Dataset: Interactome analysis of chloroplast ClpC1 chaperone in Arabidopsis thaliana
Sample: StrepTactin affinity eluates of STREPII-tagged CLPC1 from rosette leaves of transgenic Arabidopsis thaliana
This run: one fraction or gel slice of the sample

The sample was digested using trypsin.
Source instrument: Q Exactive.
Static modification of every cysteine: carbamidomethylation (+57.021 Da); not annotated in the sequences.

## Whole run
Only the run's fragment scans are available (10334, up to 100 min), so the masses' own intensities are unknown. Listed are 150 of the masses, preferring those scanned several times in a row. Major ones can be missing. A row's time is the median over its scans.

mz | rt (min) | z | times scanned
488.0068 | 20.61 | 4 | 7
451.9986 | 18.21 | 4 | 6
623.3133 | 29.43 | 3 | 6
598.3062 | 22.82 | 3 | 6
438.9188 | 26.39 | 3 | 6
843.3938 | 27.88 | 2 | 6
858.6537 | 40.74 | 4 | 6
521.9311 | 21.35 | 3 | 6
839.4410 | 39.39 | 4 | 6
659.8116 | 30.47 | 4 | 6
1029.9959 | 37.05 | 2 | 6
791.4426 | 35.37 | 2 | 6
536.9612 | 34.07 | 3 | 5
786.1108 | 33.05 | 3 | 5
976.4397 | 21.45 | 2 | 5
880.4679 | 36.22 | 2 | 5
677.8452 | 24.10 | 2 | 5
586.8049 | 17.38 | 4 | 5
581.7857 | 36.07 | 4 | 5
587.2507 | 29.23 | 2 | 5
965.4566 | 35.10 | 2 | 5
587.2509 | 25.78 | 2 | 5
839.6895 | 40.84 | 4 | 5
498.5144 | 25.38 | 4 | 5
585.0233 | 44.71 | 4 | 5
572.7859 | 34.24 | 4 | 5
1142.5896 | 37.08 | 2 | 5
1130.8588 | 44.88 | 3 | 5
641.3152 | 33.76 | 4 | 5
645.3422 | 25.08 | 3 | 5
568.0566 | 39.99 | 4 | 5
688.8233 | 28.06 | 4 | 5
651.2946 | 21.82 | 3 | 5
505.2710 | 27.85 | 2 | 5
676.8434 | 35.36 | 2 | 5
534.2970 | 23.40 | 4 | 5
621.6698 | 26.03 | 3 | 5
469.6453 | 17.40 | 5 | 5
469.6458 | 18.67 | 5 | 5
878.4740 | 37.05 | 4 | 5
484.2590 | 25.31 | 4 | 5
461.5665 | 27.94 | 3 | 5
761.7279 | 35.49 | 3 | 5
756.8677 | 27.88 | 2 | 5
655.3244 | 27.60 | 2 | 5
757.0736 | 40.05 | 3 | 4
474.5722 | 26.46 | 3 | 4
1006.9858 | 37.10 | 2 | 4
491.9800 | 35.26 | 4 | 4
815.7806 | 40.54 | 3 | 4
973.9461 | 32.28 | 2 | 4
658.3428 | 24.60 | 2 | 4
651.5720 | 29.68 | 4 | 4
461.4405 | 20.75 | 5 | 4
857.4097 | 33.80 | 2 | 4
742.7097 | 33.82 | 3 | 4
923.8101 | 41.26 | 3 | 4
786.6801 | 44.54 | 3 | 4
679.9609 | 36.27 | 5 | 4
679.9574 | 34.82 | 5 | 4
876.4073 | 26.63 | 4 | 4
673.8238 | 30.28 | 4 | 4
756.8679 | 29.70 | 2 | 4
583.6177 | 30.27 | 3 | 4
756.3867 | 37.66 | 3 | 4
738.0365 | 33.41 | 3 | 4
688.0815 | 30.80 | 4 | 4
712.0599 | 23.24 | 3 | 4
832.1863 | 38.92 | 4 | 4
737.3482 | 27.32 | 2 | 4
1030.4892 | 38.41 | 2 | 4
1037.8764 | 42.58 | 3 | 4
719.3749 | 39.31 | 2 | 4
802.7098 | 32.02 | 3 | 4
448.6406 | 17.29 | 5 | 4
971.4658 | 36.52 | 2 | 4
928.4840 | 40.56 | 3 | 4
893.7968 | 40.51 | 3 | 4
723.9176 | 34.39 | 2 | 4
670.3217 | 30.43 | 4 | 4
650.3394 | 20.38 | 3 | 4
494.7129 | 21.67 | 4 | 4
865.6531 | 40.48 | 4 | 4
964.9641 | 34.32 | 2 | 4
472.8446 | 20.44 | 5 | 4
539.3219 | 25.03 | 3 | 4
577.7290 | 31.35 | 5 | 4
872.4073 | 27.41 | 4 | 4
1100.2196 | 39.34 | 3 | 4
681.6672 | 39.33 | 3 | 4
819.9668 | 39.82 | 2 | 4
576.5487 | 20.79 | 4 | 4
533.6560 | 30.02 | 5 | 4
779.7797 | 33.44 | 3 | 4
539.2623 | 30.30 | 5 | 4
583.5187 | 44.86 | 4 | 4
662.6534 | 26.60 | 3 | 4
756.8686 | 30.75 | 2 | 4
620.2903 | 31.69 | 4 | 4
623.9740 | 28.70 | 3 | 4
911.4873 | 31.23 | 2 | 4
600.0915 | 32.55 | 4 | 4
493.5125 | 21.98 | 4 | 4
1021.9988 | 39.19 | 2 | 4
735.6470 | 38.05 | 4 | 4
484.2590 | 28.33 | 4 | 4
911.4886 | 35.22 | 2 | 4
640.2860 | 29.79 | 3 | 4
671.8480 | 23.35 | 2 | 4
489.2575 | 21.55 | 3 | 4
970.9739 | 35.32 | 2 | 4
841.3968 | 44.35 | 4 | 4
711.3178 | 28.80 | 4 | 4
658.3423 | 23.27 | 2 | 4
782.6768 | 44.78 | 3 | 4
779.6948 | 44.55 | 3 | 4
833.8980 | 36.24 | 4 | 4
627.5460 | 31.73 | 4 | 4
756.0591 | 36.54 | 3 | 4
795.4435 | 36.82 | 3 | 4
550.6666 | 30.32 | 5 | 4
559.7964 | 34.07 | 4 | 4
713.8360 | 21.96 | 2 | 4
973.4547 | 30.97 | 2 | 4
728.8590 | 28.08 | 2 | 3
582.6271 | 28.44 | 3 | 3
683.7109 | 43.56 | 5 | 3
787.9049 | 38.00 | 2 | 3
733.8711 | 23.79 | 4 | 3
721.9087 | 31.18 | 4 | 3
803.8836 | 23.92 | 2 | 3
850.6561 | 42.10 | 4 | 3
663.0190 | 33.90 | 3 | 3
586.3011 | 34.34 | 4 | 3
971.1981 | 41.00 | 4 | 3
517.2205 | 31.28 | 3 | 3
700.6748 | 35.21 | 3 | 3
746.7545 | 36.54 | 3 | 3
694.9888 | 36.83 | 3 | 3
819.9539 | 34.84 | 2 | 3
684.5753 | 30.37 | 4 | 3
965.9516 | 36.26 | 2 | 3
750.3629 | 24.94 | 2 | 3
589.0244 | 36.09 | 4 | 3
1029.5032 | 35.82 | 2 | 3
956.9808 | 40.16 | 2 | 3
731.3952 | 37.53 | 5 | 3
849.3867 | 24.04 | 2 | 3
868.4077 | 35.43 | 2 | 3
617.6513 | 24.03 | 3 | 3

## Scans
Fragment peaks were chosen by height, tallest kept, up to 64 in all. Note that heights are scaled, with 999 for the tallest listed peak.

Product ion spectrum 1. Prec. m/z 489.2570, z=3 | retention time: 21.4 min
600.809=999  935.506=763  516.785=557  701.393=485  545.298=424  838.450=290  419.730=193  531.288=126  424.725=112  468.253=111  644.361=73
Peaks accounted for:
531.29 y4
701.39 y6
838.45 y7
419.73 y7++
935.51 y8
468.25 y8++
516.79 y9++
545.30 y10++
600.81 y11-NH3++
Candidate: TFQGPPHGIQVER
Conf.: 0.99

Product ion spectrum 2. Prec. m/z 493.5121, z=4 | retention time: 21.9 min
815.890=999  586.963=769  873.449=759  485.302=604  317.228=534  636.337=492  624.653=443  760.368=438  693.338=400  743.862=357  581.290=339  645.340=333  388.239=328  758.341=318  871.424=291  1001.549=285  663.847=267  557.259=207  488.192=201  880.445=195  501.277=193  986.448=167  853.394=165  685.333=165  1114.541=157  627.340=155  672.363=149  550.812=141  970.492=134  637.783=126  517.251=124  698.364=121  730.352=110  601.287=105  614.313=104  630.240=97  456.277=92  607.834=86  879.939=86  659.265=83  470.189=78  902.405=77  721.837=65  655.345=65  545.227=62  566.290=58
Peaks accounted for:
485.30 y5
645.34 y6
760.37 y7
873.45 y8
1001.55 y9
501.28 y9++
550.81 y10++
607.83 y11++
636.34 y12++
815.89 y15++
879.94 y16++
586.96 y16+++
624.65 y17+++
456.28 b4
871.42 b8
970.49 b9
663.85 b12++
743.86 b13++
627.34 y12-H2O++
685.33 y13-NH3++
853.39 b8-H2O
655.35 b12-NH3++
Candidate: VIKDEN[+0.9840]GNVKLDCPAIGK
Conf.: 0.95

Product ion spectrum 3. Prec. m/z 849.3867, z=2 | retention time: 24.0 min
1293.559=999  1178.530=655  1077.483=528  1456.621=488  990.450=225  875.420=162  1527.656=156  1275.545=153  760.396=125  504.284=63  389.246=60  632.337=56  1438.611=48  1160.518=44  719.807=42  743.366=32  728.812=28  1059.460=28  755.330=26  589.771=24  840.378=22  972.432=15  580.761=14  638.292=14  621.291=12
Peaks accounted for:
504.28 y4
632.34 y5
760.40 y6
875.42 y7
990.45 y8
1077.48 y9
1178.53 y10
589.77 y10++
1293.56 y11
1456.62 y12
728.81 y12++
1527.66 y13
621.29 b6
743.37 y6-NH3
972.43 y8-H2O
1160.52 y10-H2O
580.76 y10-H2O++
1275.55 y11-H2O
1438.61 y12-H2O
719.81 y12-H2O++
755.33 y13-H2O++
840.38 parent-H2O++
Candidate: GLAYDTSDDQQDITR
Conf.: 0.99

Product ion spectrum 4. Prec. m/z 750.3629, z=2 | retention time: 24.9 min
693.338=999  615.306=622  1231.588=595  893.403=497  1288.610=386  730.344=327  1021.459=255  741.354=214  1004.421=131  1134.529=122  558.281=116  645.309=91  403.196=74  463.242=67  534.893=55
Peaks accounted for:
558.28 y6
615.31 y7
730.34 y8
893.40 y9
1021.46 y10
1134.53 y11
1231.59 y12
1288.61 y13
693.34 y14++
1004.42 y10-NH3
741.35 parent-H2O++
Candidate: NPGPLQYDGPGADAK
Conf.: 0.99

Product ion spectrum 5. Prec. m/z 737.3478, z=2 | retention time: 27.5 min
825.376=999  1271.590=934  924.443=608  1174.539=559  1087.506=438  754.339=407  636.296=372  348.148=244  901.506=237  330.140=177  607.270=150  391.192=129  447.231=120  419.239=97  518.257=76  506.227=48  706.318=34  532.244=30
Peaks accounted for:
391.19 y3
607.27 y5
754.34 y6
825.38 y7
924.44 y8
1087.51 y9
1174.54 y10
1271.59 y11
636.30 y11++
532.24 b5-H2O
Candidate: TTPSYVAFTDSER
Conf.: 0.99

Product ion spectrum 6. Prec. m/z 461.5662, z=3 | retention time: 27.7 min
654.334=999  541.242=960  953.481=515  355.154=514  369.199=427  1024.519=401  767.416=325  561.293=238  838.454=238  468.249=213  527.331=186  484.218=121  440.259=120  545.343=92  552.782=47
Peaks accounted for:
369.20 y3
654.33 y6
767.42 y7
838.45 y8
953.48 y9
1024.52 y10
561.29 y11++
552.78 y11-NH3++
468.25 internal PADAI
Candidate: NFPADAILGDGHR
Conf.: 0.99

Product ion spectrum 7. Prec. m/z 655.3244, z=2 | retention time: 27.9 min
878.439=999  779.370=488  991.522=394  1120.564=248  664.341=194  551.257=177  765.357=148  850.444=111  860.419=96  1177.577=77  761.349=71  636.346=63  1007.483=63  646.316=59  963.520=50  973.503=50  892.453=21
Peaks accounted for:
551.26 b5
664.34 b6
779.37 b7
878.44 b8
991.52 b9
1120.56 b10
1177.58 b11
860.42 b8-H2O
973.50 b9-H2O
636.35 a6
850.44 a8
Candidate: LGEHNIDVLEGN
Conf.: 0.99

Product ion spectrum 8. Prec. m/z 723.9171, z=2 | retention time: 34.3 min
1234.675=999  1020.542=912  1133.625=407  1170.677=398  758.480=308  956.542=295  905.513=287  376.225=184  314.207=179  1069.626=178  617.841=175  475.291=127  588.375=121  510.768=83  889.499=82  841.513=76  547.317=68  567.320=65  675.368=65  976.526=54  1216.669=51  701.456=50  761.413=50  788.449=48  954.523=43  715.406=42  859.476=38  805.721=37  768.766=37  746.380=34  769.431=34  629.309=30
Peaks accounted for:
376.23 y4
475.29 y5
588.38 y6
701.46 y7
758.48 y8
905.51 y9
1020.54 y10
510.77 y10++
1133.63 y11
567.32 y11++
1234.68 y12
617.84 y12++
314.21 b3
746.38 b7
859.48 b8
841.51 y9-CH4SO
956.54 y10-CH4SO
1069.63 y11-CH4SO
1170.68 y12-CH4SO
1216.67 y12-H2O
954.52 b9-H2O
715.41 parent-NH3++
Candidate: VITLDM[+15.9949]GLLVAGTK
Conf.: 0.99

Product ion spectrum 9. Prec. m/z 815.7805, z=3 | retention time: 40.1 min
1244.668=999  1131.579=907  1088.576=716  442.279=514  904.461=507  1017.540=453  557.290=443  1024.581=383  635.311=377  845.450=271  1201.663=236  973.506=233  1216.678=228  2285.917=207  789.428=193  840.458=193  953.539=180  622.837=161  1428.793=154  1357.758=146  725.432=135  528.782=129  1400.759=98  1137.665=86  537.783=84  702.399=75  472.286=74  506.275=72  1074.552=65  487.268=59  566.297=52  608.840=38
Peaks accounted for:
442.28 y4
702.40 y6
789.43 y7
904.46 y8
1017.54 y9
1088.58 y10
1201.66 y11
506.28 b4
635.31 b5
845.45 b7
973.51 b8
487.27 b8++
1074.55 b9
537.78 b9++
1131.58 b10
566.30 b10++
1244.67 b11
622.84 b11++
1357.76 b12
1428.79 b13
725.43 y7-CH4SO
840.46 y8-CH4SO
953.54 y9-CH4SO
1024.58 y10-CH4SO
1137.67 y11-CH4SO
528.78 b9-H2O++
557.29 b10-H2O++
1216.68 a11
Candidate: RSVYEPLQTGLIAIDSM[+15.9949]IPIGR
Conf.: 0.99

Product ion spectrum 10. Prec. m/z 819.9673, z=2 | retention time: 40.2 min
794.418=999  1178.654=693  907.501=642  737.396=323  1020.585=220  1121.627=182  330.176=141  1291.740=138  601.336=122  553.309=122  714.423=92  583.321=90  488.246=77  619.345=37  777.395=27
Peaks accounted for:
553.31 y5
737.40 y7
794.42 y8
907.50 y9
1020.59 y10
1121.63 y11
1178.65 y12
1291.74 y13
619.35 b6
777.40 y8-NH3
601.34 b6-H2O
714.42 b7-H2O
Candidate: ISFLGTLIGPSPPSPR
Conf.: 0.99

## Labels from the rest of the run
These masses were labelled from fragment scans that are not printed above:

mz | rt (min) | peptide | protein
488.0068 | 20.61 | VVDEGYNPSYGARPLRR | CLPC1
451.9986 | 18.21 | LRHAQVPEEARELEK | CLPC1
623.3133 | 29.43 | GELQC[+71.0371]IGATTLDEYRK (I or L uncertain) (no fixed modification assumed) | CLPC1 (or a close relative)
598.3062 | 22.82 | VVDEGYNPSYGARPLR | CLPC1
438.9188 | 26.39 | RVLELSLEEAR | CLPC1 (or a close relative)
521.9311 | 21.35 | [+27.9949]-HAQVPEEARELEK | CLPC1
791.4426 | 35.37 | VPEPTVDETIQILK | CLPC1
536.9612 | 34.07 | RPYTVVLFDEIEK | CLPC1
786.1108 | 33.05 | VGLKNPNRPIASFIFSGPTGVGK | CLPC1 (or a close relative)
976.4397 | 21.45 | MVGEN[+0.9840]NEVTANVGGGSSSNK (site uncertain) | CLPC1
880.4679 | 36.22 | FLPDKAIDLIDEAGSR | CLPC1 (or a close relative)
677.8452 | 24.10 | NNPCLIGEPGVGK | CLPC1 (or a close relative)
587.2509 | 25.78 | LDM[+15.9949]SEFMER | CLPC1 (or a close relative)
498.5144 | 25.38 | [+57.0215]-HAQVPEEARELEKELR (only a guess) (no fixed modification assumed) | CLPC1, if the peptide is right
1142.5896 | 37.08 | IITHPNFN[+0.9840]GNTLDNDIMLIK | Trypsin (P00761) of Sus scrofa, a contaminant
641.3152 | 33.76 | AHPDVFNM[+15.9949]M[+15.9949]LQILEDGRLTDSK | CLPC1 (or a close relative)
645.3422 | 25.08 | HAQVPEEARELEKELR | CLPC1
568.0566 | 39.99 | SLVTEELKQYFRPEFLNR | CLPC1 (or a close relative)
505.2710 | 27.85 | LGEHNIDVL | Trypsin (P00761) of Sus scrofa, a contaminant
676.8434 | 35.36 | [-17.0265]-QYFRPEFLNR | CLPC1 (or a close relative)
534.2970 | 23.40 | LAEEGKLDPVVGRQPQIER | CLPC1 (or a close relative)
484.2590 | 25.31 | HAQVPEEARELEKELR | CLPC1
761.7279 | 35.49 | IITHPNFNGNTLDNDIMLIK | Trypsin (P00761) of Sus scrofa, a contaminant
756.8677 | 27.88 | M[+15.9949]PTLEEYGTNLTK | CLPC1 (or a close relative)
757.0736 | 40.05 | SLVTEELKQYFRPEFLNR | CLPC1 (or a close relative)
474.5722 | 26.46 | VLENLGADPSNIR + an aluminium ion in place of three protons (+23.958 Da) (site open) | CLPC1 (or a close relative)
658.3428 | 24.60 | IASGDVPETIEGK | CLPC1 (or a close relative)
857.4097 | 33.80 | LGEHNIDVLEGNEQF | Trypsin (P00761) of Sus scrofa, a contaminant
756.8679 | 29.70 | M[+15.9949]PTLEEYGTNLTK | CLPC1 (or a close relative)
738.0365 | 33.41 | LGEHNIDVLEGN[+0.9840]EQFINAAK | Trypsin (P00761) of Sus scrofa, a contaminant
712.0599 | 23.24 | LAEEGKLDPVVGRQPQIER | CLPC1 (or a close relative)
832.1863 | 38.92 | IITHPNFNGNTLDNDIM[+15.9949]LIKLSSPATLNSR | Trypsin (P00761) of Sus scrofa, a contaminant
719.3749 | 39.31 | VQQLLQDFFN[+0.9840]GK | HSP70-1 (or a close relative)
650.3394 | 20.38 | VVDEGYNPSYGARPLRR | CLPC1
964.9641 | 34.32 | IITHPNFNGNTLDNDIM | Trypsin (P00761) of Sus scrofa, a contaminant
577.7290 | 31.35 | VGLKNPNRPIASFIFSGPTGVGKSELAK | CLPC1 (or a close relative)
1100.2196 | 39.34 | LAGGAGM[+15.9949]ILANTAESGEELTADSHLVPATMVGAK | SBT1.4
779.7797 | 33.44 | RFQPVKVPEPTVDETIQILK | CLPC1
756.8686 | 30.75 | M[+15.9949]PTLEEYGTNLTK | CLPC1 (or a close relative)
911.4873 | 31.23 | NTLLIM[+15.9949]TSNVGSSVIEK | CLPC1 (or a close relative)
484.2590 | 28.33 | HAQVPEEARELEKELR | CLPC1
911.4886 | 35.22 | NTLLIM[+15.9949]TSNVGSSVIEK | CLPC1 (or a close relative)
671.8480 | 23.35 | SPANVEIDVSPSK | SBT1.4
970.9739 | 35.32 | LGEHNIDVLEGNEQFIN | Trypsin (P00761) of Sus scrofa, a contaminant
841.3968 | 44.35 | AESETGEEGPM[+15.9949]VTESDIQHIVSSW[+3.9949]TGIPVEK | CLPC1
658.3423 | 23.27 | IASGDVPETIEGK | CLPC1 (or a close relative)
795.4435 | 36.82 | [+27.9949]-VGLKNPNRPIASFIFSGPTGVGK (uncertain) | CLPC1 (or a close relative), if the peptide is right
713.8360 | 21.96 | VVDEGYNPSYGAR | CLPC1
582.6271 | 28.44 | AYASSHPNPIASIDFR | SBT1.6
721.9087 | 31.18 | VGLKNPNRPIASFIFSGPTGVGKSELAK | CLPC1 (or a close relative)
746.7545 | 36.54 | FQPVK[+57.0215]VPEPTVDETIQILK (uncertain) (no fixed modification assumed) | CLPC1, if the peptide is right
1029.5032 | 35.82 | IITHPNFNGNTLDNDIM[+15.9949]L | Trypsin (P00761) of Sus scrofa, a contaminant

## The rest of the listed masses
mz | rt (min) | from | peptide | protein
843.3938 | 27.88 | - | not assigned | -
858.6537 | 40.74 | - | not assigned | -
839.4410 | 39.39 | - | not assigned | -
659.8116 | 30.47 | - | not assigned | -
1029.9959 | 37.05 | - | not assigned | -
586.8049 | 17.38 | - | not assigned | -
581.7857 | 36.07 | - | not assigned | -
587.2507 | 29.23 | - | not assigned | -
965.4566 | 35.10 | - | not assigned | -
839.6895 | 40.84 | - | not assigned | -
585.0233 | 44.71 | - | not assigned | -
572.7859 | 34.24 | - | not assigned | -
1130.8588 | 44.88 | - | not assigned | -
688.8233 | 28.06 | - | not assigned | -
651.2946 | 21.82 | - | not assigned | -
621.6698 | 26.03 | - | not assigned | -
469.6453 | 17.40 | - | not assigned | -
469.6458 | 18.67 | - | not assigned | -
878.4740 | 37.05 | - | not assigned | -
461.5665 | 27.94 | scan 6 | NFPADAILGDGHR | SBT1.6
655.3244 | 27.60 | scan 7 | LGEHNIDVLEGN | Trypsin (P00761) of Sus scrofa, a contaminant
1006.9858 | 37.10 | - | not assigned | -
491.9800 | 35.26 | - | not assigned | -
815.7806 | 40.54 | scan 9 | RSVYEPLQTGLIAIDSM[+15.9949]IPIGR | atpA
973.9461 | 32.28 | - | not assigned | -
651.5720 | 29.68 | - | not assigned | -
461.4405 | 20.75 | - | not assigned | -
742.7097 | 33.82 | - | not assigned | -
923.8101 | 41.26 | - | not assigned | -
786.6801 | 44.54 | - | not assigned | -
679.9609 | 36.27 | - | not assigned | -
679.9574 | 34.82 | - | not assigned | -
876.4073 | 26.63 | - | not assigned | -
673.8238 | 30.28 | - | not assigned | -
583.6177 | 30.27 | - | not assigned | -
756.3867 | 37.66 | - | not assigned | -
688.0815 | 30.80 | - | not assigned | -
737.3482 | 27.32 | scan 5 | TTPSYVAFTDSER | HSP70-1 (or a close relative)
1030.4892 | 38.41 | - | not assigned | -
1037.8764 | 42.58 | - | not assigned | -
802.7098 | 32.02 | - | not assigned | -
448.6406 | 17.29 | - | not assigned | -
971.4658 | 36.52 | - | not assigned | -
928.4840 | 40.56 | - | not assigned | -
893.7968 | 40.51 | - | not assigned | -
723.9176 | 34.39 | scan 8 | VITLDM[+15.9949]GLLVAGTK | CLPC1 (or a close relative)
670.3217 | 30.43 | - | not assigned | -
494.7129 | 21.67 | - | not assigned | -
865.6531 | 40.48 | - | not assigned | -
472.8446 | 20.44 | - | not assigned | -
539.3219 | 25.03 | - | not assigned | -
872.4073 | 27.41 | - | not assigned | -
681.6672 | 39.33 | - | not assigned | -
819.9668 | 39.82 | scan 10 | ISFLGTLIGPSPPSPR | SBT1.4
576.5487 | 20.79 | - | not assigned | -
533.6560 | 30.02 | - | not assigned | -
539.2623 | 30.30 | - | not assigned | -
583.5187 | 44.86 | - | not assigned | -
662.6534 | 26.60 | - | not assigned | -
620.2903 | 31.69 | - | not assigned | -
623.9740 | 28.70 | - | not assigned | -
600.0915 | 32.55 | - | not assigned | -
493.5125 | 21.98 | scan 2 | VIKDEN[+0.9840]GNVKLDCPAIGK | HSP70-7
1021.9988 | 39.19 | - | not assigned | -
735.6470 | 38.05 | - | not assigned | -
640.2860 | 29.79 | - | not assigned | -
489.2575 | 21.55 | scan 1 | TFQGPPHGIQVER | rbcL
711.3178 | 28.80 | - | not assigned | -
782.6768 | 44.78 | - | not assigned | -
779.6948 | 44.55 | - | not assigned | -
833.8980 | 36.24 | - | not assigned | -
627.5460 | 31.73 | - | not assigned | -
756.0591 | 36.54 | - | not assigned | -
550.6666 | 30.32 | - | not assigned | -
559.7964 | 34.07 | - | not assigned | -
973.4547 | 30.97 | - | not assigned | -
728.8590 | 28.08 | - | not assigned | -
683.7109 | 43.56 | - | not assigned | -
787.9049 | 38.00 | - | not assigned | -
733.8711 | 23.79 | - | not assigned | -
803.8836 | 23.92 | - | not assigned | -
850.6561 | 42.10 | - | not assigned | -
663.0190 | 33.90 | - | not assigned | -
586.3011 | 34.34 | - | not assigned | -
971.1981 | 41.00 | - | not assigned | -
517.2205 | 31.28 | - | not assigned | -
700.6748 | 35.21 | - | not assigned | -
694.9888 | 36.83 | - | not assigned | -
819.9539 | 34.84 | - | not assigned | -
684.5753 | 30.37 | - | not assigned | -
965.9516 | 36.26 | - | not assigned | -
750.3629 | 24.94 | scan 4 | NPGPLQYDGPGADAK | PFP-ALPHA1
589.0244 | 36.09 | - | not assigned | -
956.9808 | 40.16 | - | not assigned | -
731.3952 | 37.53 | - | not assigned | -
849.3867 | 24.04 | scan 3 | GLAYDTSDDQQDITR | RCA
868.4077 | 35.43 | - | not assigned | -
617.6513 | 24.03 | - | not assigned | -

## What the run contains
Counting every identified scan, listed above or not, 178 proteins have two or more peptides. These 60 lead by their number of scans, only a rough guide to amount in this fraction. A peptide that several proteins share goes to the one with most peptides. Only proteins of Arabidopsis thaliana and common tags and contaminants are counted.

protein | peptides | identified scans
Chaperone protein ClpC1, chloroplastic (CLPC1, Q9FI56) | 121 | 1099
Trypsin (P00761, Sus scrofa), a common contaminant | 25 | 152
Heat shock 70 kDa protein 1 (HSP70-1, P22953) | 24 | 75
Heat shock 70 kDa protein 6, chloroplastic (HSP70-6, Q9STW6) | 33 | 68
Subtilisin-like protease SBT1.4 (SBT1.4, Q9LVJ1) | 12 | 45
V-type proton ATPase catalytic subunit A (VHA-A, O23654) | 24 | 36
Subtilisin-like protease SBT1.6 (SBT1.6, O49607) | 13 | 35
ATP synthase subunit alpha, chloroplastic (atpA, P56757) | 13 | 28
Chaperonin CPN60, mitochondrial (CPN60, P29197) | 13 | 25
Ribulose bisphosphate carboxylase/oxygenase activase, chloroplastic (RCA, P10896) | 12 | 25
DEAD-box ATP-dependent RNA helicase 37 (RH37, Q84W89) | 17 | 24
Chaperonin 60 subunit beta 1, chloroplastic (CPN60B1, P21240) | 15 | 23
Heat shock 70 kDa protein BIP1 (BIP1, Q9LKR3) (or a close relative) | 15 | 23
Chaperonin 60 subunit alpha 1, chloroplastic (CPN60A1, P21238) | 13 | 23
Heat shock 70 kDa protein 3 (HSP70-3, O65719) | 11 | 23
At4g22010 (SKS4, O65449) | 11 | 22
Subtilisin-like protease SBT1.7 (SBT1.7, O65351) | 13 | 21
Transketolase-1, chloroplastic (TKL-1, Q8RWV0) | 11 | 20
Myrosinase 2 (TGG2, Q9C5C2) | 11 | 17
5-methyltetrahydropteroyltriglutamate--homocysteine methyltransferase 1 (MS1, O50008) | 12 | 16
T-complex protein 1 subunit theta (CCT8, Q94K05) | 10 | 16
Pyrophosphate--fructose 6-phosphate 1-phosphotransferase subunit alpha 1 (PFP-ALPHA1, Q9SYP2) | 10 | 15
Heat shock 70 kDa protein 7, chloroplastic (HSP70-7, Q9LTX9) | 8 | 14
Heat shock protein 90-2 (HSP90-2, P55737) (or a close relative) | 10 | 13
Heat shock 70 kDa protein 10, mitochondrial (HSP70-10, Q9LDZ0) | 9 | 13
Keratin, type II cytoskeletal 1 (KRT1, P04264, Homo sapiens), a common contaminant | 9 | 13
Threonine--tRNA ligase, chloroplastic/mitochondrial 2 (EMB2761, F4IFC5) | 8 | 13
Myrosinase 1 (TGG1, P37702) | 10 | 12
Ribulose bisphosphate carboxylase large chain (rbcL, O03042) | 9 | 12
Putative elongation factor TypA-like SVR3, chloroplastic (SVR3, F4K410) | 9 | 12
Subtilisin-like protease SBT1.8 (SBT1.8, Q9ZUF6) | 8 | 12
Heat shock protein 90-5, chloroplastic (HSP90-5, Q9SIF2) | 10 | 11
AP-2 complex subunit alpha-1 (ALPHA-ADR, Q8LPL6) (or a close relative) | 9 | 10
ABC transporter E family member 2 (ABCE2, Q8LPJ4) | 8 | 10
T-complex protein 1 subunit eta (CCT7, Q9SF16) | 8 | 10
DPP6 N-terminal domain-like protein (C24_LOCUS2217, A0A5S9VGT3) | 8 | 10
T-complex protein 1 subunit gamma (CCT3, Q84WV1) | 7 | 10
Serine/threonine-protein phosphatase 2A 65 kDa regulatory subunit A alpha isoform (PP2AA1, Q38845) | 7 | 10
Elongation factor 1-alpha 1 (A1, P0DH99) | 5 | 10
Polyadenylate-binding protein RBP47A (RBP47A, F4I3B3) | 5 | 10
ATP-citrate synthase beta chain protein 1 (ACLB-1, Q9C522) | 9 | 9
Keratin, type II cytoskeletal 2 epidermal (KRT2, P35908, Homo sapiens), a common contaminant | 8 | 9
Selenoprotein O (AXX17_At5g12450, A0A178U9F5) | 8 | 9
ATP synthase subunit alpha, mitochondrial (ATPA, P92549) | 7 | 9
Tubulin alpha-2 chain (TUBA2, B9DGT7) (or a close relative) | 6 | 9
V-type proton ATPase subunit B3 (VHA-B3, Q8W4E2) (or a close relative) | 6 | 9
Heat shock 70 kDa protein 9, mitochondrial (HSP70-9, Q8GUM2) | 6 | 9
26S proteasome non-ATPase regulatory subunit 3 homolog A (RPN3A, Q9LNU4) | 6 | 9
Trifunctional UDP-glucose 4,6-dehydratase/UDP-4-keto-6-deoxy-D-glucose 3,5-epimerase/UDP-4-keto-L-rhamnose-reductase RHM1 (RHM1, Q9SYM5) | 7 | 8
Proline--tRNA ligase, cytoplasmic (At3g62120, Q9M1R2) | 7 | 8
2-isopropylmalate synthase 1, chloroplastic (IPMS1, Q9LPR4) | 7 | 8
DEAD-box ATP-dependent RNA helicase 11 (RH11, Q8LA13) | 6 | 8
Chaperonin CPN60-like 1, mitochondrial (At2g33210, Q8L7B5) | 6 | 8
Acetolactate synthase, chloroplastic (ALS, P17597) | 7 | 7
Elongation factor 2 (LOS1, Q9ASR1) | 7 | 7
T-complex protein 1 subunit epsilon (CCT5, O04450) | 6 | 7
Catalase-3 (CAT3, Q42547) | 6 | 7
Protein HIGH CHLOROPHYLL FLUORESCENCE PHENOTYPE 173, chloroplastic (HCF173, Q8W4D6) | 6 | 7
Beta-amylase 3, chloroplastic (BAM3, O23553) | 6 | 7
Subtilisin-like protease SBT1.5 (SBT1.5, Q9LUM3) | 6 | 7